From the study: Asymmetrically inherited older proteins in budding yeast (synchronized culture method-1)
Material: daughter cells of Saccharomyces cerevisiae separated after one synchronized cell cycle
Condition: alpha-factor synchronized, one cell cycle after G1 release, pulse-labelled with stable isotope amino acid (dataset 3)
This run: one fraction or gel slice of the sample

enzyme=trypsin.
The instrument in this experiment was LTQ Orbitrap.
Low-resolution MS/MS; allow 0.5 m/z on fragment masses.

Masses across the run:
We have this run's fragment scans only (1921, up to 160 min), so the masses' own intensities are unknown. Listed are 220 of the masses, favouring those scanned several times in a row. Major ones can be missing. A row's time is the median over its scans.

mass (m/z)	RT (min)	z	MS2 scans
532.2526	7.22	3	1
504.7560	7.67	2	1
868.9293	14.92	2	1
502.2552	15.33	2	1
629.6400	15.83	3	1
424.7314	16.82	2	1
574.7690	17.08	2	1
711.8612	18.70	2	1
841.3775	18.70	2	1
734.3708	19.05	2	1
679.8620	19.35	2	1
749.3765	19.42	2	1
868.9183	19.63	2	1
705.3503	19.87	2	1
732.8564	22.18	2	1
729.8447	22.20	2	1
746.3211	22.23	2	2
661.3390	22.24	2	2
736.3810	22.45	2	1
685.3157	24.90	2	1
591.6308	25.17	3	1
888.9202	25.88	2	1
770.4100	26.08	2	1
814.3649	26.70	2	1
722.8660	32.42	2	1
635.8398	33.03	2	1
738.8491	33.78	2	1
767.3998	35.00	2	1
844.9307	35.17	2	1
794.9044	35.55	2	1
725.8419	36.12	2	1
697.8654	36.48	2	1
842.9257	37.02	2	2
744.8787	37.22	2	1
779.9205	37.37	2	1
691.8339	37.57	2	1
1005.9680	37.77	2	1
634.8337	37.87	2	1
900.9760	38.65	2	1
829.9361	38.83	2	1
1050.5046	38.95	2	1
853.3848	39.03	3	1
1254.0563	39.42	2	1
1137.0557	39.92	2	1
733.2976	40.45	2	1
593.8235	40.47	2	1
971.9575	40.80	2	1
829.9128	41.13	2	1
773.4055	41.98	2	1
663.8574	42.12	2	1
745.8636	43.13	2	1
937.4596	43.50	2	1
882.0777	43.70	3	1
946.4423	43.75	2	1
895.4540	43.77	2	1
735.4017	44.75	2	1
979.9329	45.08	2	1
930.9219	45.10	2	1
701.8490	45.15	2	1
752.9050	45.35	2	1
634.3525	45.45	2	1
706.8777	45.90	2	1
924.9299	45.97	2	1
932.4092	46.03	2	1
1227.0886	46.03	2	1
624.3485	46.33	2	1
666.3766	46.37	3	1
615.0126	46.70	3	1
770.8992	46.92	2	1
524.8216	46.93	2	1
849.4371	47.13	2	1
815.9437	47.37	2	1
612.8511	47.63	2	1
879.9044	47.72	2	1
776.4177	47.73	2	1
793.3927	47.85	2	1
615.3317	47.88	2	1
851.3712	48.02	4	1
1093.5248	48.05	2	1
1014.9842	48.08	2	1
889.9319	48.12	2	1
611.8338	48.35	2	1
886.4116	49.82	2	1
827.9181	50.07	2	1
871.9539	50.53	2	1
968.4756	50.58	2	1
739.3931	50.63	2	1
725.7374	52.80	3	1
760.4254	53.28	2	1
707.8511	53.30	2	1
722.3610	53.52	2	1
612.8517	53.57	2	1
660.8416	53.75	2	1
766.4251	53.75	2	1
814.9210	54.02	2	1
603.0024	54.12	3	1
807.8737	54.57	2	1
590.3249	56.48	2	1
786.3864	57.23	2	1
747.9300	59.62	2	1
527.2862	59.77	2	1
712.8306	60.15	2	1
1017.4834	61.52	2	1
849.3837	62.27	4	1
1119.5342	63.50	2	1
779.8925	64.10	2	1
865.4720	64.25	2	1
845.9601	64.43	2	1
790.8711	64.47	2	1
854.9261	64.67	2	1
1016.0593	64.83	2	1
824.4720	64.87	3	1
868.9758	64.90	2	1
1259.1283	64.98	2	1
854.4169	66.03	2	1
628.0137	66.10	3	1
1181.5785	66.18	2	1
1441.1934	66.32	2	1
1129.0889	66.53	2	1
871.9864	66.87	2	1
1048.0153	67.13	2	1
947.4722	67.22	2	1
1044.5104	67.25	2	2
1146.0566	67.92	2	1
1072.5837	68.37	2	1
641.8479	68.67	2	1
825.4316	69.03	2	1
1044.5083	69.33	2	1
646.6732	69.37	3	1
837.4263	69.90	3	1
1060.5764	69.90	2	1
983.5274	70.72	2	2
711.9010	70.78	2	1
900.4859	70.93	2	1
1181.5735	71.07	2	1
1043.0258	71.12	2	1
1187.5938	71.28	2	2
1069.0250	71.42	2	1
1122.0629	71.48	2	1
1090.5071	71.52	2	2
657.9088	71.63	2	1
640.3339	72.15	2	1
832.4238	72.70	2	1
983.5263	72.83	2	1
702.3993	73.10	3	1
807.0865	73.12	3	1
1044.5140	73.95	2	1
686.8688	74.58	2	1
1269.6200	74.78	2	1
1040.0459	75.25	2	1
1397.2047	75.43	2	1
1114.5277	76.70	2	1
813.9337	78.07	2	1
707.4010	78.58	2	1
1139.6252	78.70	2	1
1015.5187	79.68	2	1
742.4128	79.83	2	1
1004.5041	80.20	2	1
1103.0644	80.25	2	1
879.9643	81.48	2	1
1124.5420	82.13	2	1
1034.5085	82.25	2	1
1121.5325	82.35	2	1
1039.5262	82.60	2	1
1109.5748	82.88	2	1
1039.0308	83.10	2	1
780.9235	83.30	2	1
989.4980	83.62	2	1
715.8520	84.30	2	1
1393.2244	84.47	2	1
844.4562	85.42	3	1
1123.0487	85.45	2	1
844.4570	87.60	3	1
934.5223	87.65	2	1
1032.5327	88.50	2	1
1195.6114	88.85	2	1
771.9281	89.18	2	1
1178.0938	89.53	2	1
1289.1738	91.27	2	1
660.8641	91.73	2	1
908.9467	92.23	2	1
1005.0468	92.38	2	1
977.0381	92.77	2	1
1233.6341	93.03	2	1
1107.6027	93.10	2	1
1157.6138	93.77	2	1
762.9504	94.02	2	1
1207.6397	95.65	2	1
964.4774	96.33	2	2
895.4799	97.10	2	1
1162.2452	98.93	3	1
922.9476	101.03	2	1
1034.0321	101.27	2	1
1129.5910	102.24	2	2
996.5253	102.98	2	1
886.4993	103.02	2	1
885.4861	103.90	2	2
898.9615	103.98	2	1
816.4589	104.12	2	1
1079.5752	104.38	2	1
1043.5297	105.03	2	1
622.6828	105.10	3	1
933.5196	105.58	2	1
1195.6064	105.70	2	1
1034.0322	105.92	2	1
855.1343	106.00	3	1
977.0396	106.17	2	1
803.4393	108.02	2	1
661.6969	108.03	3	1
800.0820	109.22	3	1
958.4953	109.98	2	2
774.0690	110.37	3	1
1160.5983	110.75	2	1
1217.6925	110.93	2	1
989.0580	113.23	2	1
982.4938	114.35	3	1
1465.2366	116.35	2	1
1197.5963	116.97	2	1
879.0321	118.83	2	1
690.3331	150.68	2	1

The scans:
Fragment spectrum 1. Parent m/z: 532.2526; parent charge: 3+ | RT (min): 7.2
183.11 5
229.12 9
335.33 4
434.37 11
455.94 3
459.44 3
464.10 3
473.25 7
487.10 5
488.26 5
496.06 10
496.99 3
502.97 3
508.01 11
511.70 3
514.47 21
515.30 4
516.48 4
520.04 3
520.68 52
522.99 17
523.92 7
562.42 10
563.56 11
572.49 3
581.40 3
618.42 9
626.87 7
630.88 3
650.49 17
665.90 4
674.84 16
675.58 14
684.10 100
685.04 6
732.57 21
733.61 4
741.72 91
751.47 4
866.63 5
Best match: IDNEKEDTSEVSTK
Match probability: 0.99
From: ATP-dependent RNA helicase DBP5 (DBP5, P20449)
Peak identities: 335.33 -> y3, 434.37 -> y4, 563.56 -> y5, 650.49 -> y6, 751.47 -> y7, 866.63 -> y8, 562.42 -> y10^2+, 626.87 -> y11^2+, 684.10 -> y12^2+, 741.72 -> y13^2+, 229.12 -> b2, 473.25 -> b8^2+, 581.40 -> b10^2+, 630.88 -> b11^2+, 732.57 -> y13-H2O^2+, 508.01 -> b9-H2O^2+

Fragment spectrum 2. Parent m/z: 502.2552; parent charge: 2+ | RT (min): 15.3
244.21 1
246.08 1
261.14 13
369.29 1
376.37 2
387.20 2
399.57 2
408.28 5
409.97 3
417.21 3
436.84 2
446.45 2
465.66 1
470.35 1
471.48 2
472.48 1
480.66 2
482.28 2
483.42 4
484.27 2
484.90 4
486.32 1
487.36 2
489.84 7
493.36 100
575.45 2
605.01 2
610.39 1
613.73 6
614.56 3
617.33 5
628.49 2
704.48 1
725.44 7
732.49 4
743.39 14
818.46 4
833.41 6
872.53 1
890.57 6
Best match: IGTDIQDNK
Match probability: 0.99
From: Farnesyl pyrophosphate synthase (ERG20, P08524)
Peak identities: 261.14 -> y2, 617.33 -> y5, 732.49 -> y6, 833.41 -> y7, 417.21 -> y7^2+, 890.57 -> y8, 387.20 -> b4, 628.49 -> b6, 743.39 -> b7, 725.44 -> b7-H2O, 493.36 -> precursor-H2O^2+

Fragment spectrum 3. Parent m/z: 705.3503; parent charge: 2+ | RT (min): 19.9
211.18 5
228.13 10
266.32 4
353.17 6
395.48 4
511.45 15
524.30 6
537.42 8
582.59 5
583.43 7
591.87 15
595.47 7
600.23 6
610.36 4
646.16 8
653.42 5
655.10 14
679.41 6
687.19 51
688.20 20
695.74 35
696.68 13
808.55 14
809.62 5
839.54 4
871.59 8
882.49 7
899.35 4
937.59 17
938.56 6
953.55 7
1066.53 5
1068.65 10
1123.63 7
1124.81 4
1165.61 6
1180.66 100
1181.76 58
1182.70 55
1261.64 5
Best match: NINDNNDVSASLK[+6.0201]
Match probability: 0.99
From: Eukaryotic translation initiation factor 3 subunit B (PRT1, P06103)
Peak identities: 266.32 -> y2, 353.17 -> y3, 511.45 -> y5, 610.36 -> y6, 839.54 -> y8, 953.55 -> y9, 1068.65 -> y10, 591.87 -> y11^2+, 228.13 -> b2, 899.35 -> b8, 1165.61 -> y11-NH3, 211.18 -> b2-NH3, 882.49 -> b8-NH3, 871.59 -> a8

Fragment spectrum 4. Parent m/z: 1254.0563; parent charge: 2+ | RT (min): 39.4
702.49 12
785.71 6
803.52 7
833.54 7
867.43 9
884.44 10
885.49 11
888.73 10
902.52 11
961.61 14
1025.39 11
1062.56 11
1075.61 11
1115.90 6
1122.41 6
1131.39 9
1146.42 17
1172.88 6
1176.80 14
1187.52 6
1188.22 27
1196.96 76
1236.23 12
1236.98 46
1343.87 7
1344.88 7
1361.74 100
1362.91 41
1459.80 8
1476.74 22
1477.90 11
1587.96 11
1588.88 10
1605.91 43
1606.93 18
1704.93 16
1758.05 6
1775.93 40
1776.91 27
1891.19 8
Best match: DNQTSADAVEDGQNTGAMSHAFIK
Match probability: 0.99
From: Metacaspase-1 (MCA1, Q08601)
Peak identities: 702.49 -> y6, 833.54 -> y7, 961.61 -> y9, 1062.56 -> y10, 1176.80 -> y11, 1361.74 -> y13, 1476.74 -> y14, 1605.91 -> y15, 1704.93 -> y16, 1775.93 -> y17, 888.73 -> y17^2+, 1025.39 -> y20^2+, 1075.61 -> y21^2+, 1196.96 -> y23^2+, 902.52 -> b9, 1146.42 -> b11, 1343.87 -> y13-H2O, 1459.80 -> y14-NH3, 1758.05 -> y17-H2O, 1187.52 -> y23-H2O^2+, 884.44 -> b9-H2O, 885.49 -> b9-NH3, 1344.88 -> y13-H2O iso1, 1362.91 -> y13 iso1, 1477.90 -> y14 iso1, 1606.93 -> y15 iso1, 1776.91 -> y17 iso1

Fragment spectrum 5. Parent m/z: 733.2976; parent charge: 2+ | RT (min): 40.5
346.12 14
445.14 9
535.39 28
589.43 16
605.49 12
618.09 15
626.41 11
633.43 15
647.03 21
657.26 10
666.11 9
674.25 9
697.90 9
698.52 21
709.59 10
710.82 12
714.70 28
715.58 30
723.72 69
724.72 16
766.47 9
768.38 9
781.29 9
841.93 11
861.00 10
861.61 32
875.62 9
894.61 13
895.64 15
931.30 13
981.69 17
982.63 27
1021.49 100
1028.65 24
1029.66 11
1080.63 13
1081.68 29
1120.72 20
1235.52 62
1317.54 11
Best match: MVDVC[+57.0215]YYNMDR
Match probability: 0.99
From: ADP-ribosylation factor guanine nucleotide-exchange factor SEC7 (SEC7, P11075)
Peak identities: 535.39 -> y4, 698.52 -> y5, 861.61 -> y6, 1021.49 -> y7, 1120.72 -> y8, 1235.52 -> y9, 346.12 -> b3, 445.14 -> b4, 605.49 -> b5, 768.38 -> b6, 1028.65 -> b8-NH3, 1029.66 -> b8-NH3 iso1

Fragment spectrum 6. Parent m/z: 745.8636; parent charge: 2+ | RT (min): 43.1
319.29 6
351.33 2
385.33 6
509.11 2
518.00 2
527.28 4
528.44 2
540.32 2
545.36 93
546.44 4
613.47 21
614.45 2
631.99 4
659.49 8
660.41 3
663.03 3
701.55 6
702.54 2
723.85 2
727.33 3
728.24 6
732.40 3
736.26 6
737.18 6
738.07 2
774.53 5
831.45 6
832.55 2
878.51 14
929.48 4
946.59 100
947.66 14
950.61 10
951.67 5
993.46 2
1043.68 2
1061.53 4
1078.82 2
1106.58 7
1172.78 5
Best match: RIDIDAFDPESGR
Match probability: 0.99
From: Actin-related protein 2/3 complex subunit 5 (ARC15, P40518)
Peak identities: 319.29 -> y3, 545.36 -> y5, 878.51 -> y8, 993.46 -> y9, 1106.58 -> y10, 385.33 -> b3, 613.47 -> b5, 831.45 -> b7, 946.59 -> b8, 1043.68 -> b9, 1172.78 -> b10, 527.28 -> y5-H2O, 929.48 -> b8-NH3, 737.18 -> precursor-H2O^2+, 546.44 -> y5 iso1, 614.45 -> b5 iso1, 832.55 -> b7 iso1, 947.66 -> b8 iso1

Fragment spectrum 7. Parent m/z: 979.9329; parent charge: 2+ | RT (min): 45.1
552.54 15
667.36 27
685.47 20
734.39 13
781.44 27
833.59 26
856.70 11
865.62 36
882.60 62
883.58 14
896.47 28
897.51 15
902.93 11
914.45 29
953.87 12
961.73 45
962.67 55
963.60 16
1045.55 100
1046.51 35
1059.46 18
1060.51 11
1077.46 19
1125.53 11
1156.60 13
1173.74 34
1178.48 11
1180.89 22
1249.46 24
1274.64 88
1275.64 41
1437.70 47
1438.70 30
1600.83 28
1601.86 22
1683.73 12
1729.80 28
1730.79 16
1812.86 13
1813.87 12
Best match: TQEYYTQYTNDYLEK
Match probability: 0.99
From: Cell division control protein 53 (CDC53, Q12018)
Peak identities: 552.54 -> y4, 781.44 -> y6, 882.60 -> y7, 1045.55 -> y8, 1173.74 -> y9, 1274.64 -> y10, 1437.70 -> y11, 1600.83 -> y12, 1729.80 -> y13, 865.62 -> y13^2+, 685.47 -> b5, 914.45 -> b7, 1077.46 -> b8, 1178.48 -> b9, 1683.73 -> b13, 1812.86 -> b14, 1156.60 -> y9-NH3, 896.47 -> b7-H2O, 1059.46 -> b8-H2O, 667.36 -> y5 or b5-H2O, 883.58 -> y7 iso1, 897.51 -> b7-H2O iso1, 1046.51 -> y8 iso1, 1275.64 -> y10 iso1, 1438.70 -> y11 iso1, 1601.86 -> y12 iso1, 1730.79 -> y13 iso1, 1813.87 -> b14 iso1

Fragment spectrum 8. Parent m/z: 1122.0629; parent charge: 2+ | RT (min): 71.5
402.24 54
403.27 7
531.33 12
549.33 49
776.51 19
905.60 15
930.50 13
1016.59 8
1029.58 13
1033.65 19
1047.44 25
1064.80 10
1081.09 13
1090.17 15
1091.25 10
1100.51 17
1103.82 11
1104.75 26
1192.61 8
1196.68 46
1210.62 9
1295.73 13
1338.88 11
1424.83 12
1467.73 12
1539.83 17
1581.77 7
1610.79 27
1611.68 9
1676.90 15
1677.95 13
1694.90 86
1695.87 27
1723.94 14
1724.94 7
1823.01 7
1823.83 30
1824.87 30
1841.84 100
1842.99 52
Best match: YGTVVIADEVYQENIFPGTK
Match probability: 0.99
From: Alanine aminotransferase, mitochondrial (ALT1, P52893)
Peak identities: 402.24 -> y4, 549.33 -> y5, 776.51 -> y7, 905.60 -> y8, 1033.65 -> y9, 1196.68 -> y10, 1295.73 -> y11, 1424.83 -> y12, 1539.83 -> y13, 1610.79 -> y14, 1723.94 -> y15, 1823.01 -> y16, 1210.62 -> b11, 1338.88 -> b12, 1467.73 -> b13, 1581.77 -> b14, 1694.90 -> b15, 1841.84 -> b16, 531.33 -> y5-H2O, 1016.59 -> y9-NH3, 930.50 -> b9-H2O, 1029.58 -> b10-H2O, 1192.61 -> b11-H2O, 1676.90 -> b15-H2O, 1611.68 -> y14 iso1, 1677.95 -> b15-H2O iso1, 1695.87 -> b15 iso1, 1724.94 -> y15 iso1, 1842.99 -> b16 iso1

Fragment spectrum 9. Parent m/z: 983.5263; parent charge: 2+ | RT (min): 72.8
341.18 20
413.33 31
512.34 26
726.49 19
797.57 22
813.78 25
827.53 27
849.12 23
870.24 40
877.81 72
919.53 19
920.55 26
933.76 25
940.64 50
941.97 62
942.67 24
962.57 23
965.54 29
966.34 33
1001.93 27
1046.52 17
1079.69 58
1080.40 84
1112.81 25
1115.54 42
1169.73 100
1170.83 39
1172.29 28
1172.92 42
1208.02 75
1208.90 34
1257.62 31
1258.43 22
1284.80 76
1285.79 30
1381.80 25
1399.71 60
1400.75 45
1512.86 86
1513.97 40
Best match: LNLILDDGGDLTTLVHEK
Match probability: 0.99
From: Adenosylhomocysteinase (SAH1, P39954)
Peak identities: 413.33 -> y3, 512.34 -> y4, 726.49 -> y6, 827.53 -> y7, 940.64 -> y8, 1112.81 -> y10, 1169.73 -> y11, 1284.80 -> y12, 1399.71 -> y13, 1512.86 -> y14, 813.78 -> y15^2+, 870.24 -> y16^2+, 341.18 -> b3, 797.57 -> b7, 1381.80 -> y13-H2O, 1170.83 -> y11 iso1, 1285.79 -> y12 iso1, 1400.75 -> y13 iso1, 1513.97 -> y14 iso1

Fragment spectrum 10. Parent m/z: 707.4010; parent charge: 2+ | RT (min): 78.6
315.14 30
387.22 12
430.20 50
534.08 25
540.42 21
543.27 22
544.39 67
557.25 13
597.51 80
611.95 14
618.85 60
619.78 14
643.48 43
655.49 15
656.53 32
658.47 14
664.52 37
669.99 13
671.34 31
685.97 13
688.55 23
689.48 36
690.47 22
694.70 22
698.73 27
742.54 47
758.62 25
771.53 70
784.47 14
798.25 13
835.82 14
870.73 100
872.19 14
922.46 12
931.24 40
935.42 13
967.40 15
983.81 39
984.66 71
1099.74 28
Best match: YGPLLVDIIDPAK
Match probability: 0.99
From: Phosphoglucomutase 1 (PGM1, P33401)
Peak identities: 315.14 -> y3, 430.20 -> y4, 543.27 -> y5, 656.53 -> y6, 771.53 -> y7, 870.73 -> y8, 983.81 -> y9, 597.51 -> y11^2+, 544.39 -> b5, 643.48 -> b6, 758.62 -> b7, 984.66 -> b9, 1099.74 -> b10, 698.73 -> precursor-H2O^2+

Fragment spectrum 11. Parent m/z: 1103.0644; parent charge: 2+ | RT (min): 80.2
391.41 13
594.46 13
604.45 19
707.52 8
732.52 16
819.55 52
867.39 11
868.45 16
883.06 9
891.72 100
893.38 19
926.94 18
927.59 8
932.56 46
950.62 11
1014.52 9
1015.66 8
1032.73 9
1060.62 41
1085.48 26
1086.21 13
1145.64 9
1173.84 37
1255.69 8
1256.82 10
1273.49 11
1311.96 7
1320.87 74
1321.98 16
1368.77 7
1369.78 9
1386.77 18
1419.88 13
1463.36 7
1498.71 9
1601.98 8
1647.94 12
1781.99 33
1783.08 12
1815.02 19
Best match: LTEDVNNVFLQLSQNVSER
Match probability: 0.99
From: eIF-2-alpha kinase activator GCN1 (GCN1, P33892)
Peak identities: 391.41 -> y3, 604.45 -> y5, 732.52 -> y6, 819.55 -> y7, 932.56 -> y8, 1060.62 -> y9, 1173.84 -> y10, 1320.87 -> y11, 1419.88 -> y12, 1647.94 -> y14, 1032.73 -> b9, 1145.64 -> b10, 1386.77 -> b12, 1601.98 -> b14, 1815.02 -> b16, 867.39 -> b8-H2O, 868.45 -> b8-NH3, 1014.52 -> b9-H2O, 1255.69 -> b11-H2O, 1256.82 -> b11-NH3, 1368.77 -> b12-H2O, 1369.78 -> b12-NH3, 1321.98 -> y11 iso1

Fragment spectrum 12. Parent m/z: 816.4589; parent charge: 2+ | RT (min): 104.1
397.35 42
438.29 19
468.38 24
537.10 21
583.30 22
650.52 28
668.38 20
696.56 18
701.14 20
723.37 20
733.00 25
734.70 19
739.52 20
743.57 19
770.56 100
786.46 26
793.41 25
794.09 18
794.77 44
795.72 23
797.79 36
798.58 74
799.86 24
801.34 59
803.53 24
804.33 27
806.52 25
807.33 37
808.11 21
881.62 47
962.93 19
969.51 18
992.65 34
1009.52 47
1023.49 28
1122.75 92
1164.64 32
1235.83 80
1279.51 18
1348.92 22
Best match: WPIIIQNAIDDLSK[+6.0201]
Match probability: 0.99
From: Damage-control phosphatase YMR027W (YMR027W, Q04371)
Peak identities: 468.38 -> y4, 583.30 -> y5, 696.56 -> y6, 881.62 -> y8, 1009.52 -> y9, 1122.75 -> y10, 1235.83 -> y11, 1348.92 -> y12, 397.35 -> b3, 1164.64 -> b10, 807.33 -> precursor-H2O^2+

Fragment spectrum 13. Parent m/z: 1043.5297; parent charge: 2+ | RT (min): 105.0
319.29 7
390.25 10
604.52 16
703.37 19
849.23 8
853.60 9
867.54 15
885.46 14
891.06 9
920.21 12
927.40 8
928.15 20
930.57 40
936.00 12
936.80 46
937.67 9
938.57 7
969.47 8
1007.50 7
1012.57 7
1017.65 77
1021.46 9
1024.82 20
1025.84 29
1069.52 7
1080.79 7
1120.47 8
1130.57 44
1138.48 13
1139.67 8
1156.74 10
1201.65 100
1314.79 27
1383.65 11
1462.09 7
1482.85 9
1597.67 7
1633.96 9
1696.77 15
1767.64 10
Best match: MSSFGDFIALSNIVDVATAK
Match probability: 0.99
From: Bifunctional purine biosynthesis protein ADE16 (ADE16, P54113)
Peak identities: 319.29 -> y3, 390.25 -> y4, 604.52 -> y6, 703.37 -> y7, 930.57 -> y9, 1017.65 -> y10, 1130.57 -> y11, 1201.65 -> y12, 1314.79 -> y13, 1462.09 -> y14, 1633.96 -> y16, 891.06 -> y17^2+, 885.46 -> b8, 1069.52 -> b10, 1156.74 -> b11, 1383.65 -> b13, 1482.85 -> b14, 1597.67 -> b15, 1696.77 -> b16, 1767.64 -> b17, 867.54 -> b8-H2O, 1138.48 -> b11-H2O, 1139.67 -> b11-H2O iso1

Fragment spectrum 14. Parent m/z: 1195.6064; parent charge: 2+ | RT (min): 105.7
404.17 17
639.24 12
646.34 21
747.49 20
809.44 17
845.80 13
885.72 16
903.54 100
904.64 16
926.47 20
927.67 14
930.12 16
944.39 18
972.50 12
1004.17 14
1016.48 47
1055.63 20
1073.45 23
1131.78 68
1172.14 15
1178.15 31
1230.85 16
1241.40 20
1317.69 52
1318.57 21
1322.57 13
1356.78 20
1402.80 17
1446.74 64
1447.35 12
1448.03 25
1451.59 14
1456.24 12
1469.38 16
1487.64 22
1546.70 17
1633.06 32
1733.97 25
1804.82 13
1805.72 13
Best match: TPVGAC[+57.0215]ATSVESVDIGVETILSGK
Match probability: 0.99
From: Fatty acid synthase subunit alpha (FAS2, P19097)
Peak identities: 404.17 -> y4, 747.49 -> y7, 903.54 -> y9, 1016.48 -> y10, 1131.78 -> y11, 1230.85 -> y12, 1317.69 -> y13, 1446.74 -> y14, 1633.06 -> y16, 1733.97 -> y17, 1804.82 -> y18, 944.39 -> b10, 1073.45 -> b11, 1487.64 -> b15, 639.24 -> b7-H2O, 926.47 -> b10-H2O, 1055.63 -> b11-H2O, 1241.40 -> b13-H2O, 904.64 -> y9 iso1, 1318.57 -> y13 iso1, 1805.72 -> y18 iso1

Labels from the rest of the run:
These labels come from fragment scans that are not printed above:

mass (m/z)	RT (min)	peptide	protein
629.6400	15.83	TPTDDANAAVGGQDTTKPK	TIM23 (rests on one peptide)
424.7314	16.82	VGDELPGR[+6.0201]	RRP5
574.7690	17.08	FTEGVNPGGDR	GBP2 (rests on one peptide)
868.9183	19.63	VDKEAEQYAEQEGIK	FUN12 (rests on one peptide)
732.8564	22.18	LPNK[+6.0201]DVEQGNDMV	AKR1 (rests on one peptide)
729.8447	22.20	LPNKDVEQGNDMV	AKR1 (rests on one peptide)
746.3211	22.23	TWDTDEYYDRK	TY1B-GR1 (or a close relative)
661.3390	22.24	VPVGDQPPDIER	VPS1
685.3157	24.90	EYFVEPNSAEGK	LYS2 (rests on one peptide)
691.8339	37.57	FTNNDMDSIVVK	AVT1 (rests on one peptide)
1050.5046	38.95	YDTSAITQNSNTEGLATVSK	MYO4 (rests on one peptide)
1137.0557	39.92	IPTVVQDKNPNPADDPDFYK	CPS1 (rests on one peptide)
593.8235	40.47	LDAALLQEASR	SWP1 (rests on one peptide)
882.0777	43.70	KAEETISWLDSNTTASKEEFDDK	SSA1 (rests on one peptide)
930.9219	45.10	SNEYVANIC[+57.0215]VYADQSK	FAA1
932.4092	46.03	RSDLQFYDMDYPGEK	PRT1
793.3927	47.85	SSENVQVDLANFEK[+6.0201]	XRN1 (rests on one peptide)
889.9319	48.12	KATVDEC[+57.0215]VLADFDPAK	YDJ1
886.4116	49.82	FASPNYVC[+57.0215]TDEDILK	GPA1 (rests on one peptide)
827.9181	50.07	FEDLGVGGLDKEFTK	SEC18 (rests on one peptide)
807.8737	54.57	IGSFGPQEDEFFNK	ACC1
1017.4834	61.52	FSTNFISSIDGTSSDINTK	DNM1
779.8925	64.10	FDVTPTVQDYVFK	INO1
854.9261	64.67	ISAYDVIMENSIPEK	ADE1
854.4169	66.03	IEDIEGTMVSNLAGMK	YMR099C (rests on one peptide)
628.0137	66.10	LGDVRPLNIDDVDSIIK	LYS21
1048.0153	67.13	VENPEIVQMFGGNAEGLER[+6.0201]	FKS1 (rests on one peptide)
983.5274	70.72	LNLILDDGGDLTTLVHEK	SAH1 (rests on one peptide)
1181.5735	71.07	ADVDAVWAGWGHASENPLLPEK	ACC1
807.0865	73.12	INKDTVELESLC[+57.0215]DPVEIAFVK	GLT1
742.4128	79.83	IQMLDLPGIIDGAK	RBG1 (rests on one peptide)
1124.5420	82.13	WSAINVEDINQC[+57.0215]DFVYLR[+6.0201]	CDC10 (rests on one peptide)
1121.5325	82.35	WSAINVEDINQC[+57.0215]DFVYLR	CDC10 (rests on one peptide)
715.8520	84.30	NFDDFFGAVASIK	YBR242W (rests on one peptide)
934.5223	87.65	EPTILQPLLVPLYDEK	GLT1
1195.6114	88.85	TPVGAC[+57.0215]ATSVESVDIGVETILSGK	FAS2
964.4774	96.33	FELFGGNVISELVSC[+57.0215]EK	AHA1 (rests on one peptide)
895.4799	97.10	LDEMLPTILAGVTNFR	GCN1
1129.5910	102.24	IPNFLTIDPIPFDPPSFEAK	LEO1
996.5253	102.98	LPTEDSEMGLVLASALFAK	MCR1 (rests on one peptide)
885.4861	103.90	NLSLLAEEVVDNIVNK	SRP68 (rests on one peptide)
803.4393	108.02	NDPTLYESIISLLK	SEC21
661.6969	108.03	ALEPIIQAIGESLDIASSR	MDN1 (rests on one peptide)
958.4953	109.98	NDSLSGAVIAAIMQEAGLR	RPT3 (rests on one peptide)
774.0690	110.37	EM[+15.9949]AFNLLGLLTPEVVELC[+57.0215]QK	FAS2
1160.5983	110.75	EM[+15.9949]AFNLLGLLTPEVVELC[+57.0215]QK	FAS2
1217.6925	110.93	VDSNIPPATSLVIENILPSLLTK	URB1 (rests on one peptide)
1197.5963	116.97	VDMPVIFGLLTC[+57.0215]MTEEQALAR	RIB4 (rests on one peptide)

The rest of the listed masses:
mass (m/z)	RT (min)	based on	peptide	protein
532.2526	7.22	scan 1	IDNEKEDTSEVSTK	DBP5
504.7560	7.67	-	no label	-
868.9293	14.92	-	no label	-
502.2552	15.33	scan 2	IGTDIQDNK	ERG20
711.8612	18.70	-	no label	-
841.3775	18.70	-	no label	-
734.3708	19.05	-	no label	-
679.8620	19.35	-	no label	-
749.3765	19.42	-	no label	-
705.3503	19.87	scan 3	NINDNNDVSASLK[+6.0201]	PRT1
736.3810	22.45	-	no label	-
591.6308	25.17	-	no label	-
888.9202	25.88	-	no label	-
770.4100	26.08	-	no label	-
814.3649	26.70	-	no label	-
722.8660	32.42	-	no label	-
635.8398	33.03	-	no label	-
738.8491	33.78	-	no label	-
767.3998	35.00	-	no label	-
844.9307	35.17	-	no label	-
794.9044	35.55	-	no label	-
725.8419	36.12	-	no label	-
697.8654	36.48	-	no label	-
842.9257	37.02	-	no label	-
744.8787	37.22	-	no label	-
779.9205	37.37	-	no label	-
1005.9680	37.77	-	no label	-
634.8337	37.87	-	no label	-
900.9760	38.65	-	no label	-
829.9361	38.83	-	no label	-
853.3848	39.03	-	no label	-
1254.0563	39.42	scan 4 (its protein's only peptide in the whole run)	DNQTSADAVEDGQNTGAMSHAFIK	MCA1 (rests on one peptide)
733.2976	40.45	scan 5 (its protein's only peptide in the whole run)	MVDVC[+57.0215]YYNMDR	SEC7 (rests on one peptide)
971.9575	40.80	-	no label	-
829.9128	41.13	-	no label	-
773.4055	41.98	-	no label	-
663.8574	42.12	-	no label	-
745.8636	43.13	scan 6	RIDIDAFDPESGR	ARC15
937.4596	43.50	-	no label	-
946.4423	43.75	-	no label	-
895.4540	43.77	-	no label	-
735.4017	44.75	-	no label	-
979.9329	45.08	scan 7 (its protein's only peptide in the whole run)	TQEYYTQYTNDYLEK	CDC53 (rests on one peptide)
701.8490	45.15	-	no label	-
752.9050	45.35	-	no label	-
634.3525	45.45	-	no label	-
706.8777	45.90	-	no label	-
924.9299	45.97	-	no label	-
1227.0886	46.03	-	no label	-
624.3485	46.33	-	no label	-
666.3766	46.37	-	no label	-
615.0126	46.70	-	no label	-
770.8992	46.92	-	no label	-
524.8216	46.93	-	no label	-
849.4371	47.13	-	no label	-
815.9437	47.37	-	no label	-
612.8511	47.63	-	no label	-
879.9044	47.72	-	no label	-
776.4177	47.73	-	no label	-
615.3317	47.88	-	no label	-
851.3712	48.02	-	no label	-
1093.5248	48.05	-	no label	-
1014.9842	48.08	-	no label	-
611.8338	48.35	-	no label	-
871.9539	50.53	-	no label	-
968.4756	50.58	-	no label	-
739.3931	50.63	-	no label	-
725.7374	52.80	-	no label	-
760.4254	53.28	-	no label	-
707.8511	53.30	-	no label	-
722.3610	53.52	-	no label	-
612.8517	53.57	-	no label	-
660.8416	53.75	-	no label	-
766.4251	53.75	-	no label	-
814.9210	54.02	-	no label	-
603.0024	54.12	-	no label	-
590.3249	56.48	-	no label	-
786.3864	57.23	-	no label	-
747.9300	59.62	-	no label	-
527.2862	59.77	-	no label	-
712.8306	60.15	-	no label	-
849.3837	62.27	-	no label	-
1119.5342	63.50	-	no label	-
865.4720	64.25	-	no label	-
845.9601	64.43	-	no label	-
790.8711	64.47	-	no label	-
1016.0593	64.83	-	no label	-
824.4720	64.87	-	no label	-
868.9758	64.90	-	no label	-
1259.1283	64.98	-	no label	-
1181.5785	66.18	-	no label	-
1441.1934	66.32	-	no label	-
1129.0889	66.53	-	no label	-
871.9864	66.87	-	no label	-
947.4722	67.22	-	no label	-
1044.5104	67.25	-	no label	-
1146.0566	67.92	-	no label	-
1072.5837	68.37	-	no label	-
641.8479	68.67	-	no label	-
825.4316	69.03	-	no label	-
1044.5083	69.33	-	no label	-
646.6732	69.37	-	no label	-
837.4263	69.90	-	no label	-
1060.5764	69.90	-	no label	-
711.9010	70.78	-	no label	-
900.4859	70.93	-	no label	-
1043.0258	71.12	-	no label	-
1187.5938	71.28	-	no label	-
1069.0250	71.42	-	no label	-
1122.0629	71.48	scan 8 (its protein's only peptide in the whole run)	YGTVVIADEVYQENIFPGTK	ALT1 (rests on one peptide)
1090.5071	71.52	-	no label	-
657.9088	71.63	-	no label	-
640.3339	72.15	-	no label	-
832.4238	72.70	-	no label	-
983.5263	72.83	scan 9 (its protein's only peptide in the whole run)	LNLILDDGGDLTTLVHEK	SAH1 (rests on one peptide)
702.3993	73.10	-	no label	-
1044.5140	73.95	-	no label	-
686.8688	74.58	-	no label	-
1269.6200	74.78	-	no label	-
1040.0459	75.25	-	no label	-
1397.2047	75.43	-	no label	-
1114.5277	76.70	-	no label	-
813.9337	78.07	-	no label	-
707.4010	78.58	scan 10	YGPLLVDIIDPAK	PGM1
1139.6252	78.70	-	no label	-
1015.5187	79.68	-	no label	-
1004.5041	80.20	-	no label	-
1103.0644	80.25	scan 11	LTEDVNNVFLQLSQNVSER	GCN1
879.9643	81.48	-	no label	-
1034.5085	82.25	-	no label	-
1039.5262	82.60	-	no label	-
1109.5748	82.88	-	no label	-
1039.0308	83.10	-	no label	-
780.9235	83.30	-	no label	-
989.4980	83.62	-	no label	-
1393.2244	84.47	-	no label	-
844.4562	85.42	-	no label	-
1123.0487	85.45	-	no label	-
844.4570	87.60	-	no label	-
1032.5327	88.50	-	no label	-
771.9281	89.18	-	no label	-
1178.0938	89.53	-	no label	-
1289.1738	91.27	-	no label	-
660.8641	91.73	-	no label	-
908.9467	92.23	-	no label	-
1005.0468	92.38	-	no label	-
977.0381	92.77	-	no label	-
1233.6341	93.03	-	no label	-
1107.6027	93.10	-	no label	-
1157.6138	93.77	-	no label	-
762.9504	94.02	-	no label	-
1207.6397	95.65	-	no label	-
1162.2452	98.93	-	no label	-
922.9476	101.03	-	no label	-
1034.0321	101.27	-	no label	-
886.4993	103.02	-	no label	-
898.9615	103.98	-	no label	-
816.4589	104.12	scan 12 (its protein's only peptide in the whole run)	WPIIIQNAIDDLSK[+6.0201]	YMR027W (rests on one peptide)
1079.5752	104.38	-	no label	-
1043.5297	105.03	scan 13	MSSFGDFIALSNIVDVATAK	ADE16
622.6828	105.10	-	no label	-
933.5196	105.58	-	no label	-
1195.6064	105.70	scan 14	TPVGAC[+57.0215]ATSVESVDIGVETILSGK	FAS2
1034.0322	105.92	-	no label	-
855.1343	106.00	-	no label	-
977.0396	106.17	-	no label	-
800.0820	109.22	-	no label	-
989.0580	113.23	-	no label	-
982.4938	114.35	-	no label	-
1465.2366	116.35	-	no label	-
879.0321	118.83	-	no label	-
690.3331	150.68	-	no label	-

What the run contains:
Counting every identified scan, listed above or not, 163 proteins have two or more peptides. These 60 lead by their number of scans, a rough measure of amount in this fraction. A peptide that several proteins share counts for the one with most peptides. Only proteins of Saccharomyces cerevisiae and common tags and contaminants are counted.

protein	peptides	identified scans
Glyceraldehyde-3-phosphate dehydrogenase 3 (TDH3, P00359)	3	47
Pyruvate kinase 1 (CDC19, P00549)	5	34
Enolase 2 (ENO2, P00925)	5	34
Pyruvate decarboxylase isozyme 1 (PDC1, P06169)	3	31
Fructose-bisphosphate aldolase (FBA1, P14540)	2	29
Elongation factor 3A (YEF3, P16521)	11	15
Fatty acid synthase subunit alpha (FAS2, P19097)	3	13
ATP-dependent molecular chaperone HSC82 (HSC82, P15108)	7	11
Heat shock protein SSA2 (SSA2, P10592)	7	11
ATP-dependent 6-phosphofructokinase subunit alpha (PFK1, P16861)	5	9
Protein BMH1 (BMH1, P29311)	4	9
Phosphoglycerate kinase (PGK1, P00560)	4	9
Actin (ACT1, P60010)	3	9
Large ribosomal subunit protein uL4A (RPL4A, P10664) (or a close relative)	2	9
Triosephosphate isomerase (TPI1, P00942)	2	9
Cell division control protein 48 (CDC48, P25694)	2	9
Heat shock protein homolog SSE1 (SSE1, P32589)	6	8
Elongation factor 2 (EFT1, P32324)	5	8
Adenosine kinase (ADO1, P47143)	3	8
Hexokinase-2 (HXK2, P04807)	5	7
Serine--tRNA ligase, cytoplasmic (SES1, P07284)	4	7
Ribonucleoside-diphosphate reductase small chain 2 (RNR4, P49723)	2	7
Heat shock protein 60, mitochondrial (HSP60, P19882)	5	6
Protein disulfide-isomerase (PDI1, P17967)	5	6
[NU+] prion formation protein 1 (NEW1, Q08972)	5	6
Plasma membrane ATPase 1 (PMA1, P05030)	4	6
Peroxiredoxin AHP1 (AHP1, P38013)	3	6
Large ribosomal subunit protein eL18B (RPL18B, P0CX50)	2	6
Magnesium-activated aldehyde dehydrogenase, cytosolic (ALD6, P54115)	2	6
Coatomer subunit gamma (SEC21, P32074)	4	5
Bifunctional purine biosynthesis protein ADE16 (ADE16, P54113)	4	5
Inositol-3-phosphate synthase (INO1, P11986)	4	5
Transposon Ty1-GR1 Gag-Pol polyprotein (TY1B-GR1, Q12141) (or a close relative)	3	5
T-complex protein 1 subunit eta (CCT7, P42943)	2	5
Ketol-acid reductoisomerase, mitochondrial (ILV5, P06168)	2	5
Arginine--tRNA ligase, cytoplasmic (YDR341C, Q05506)	4	4
ATP-dependent 6-phosphofructokinase subunit beta (PFK2, P16862)	4	4
Aconitate hydratase, mitochondrial (ACO1, P19414)	4	4
DNA-directed RNA polymerase I subunit RPA190 (RPA190, P10964)	3	4
Actin cytoskeleton-regulatory complex protein PAN1 (PAN1, P32521)	3	4
Phospho-2-dehydro-3-deoxyheptonate aldolase, tyrosine-inhibited (ARO4, P32449)	3	4
rRNA biogenesis protein RRP5 (RRP5, Q05022)	3	4
Eukaryotic translation initiation factor 3 subunit B (PRT1, P06103)	3	4
Ribonucleoside-diphosphate reductase small chain 1 (RNR2, P09938)	3	4
Small ribosomal subunit protein eS6A (RPS6A, P0CX37)	3	4
Import motor subunit, mitochondrial (SSC1, P0CS90)	3	4
Deoxyhypusine hydroxylase (LIA1, P47120)	3	4
Small ribosomal subunit protein uS3 (RPS3, P05750)	2	4
Tryptophan synthase (TRP5, P00931)	2	4
Thioredoxin reductase 1 (TRR1, P29509)	2	4
Sterol 24-C-methyltransferase ERG6 (ERG6, P25087)	2	4
Eukaryotic translation initiation factor 4E (CDC33, P07260)	2	4
Glucose-6-phosphate isomerase (PGI1, P12709)	2	4
Ribosome-associated molecular chaperone SSB2 (SSB2, P40150) (or a close relative)	3	3
Inorganic pyrophosphatase (IPP1, P00817)	3	3
Phosphoribosylaminoimidazole-succinocarboxamide synthase (ADE1, P27616)	3	3
eIF-2-alpha kinase activator GCN1 (GCN1, P33892)	3	3
Cysteine--tRNA ligase (YNL247W, P53852)	3	3
CTP synthase 1 (URA7, P28274)	3	3
V-type proton ATPase subunit E (VMA4, P22203)	3	3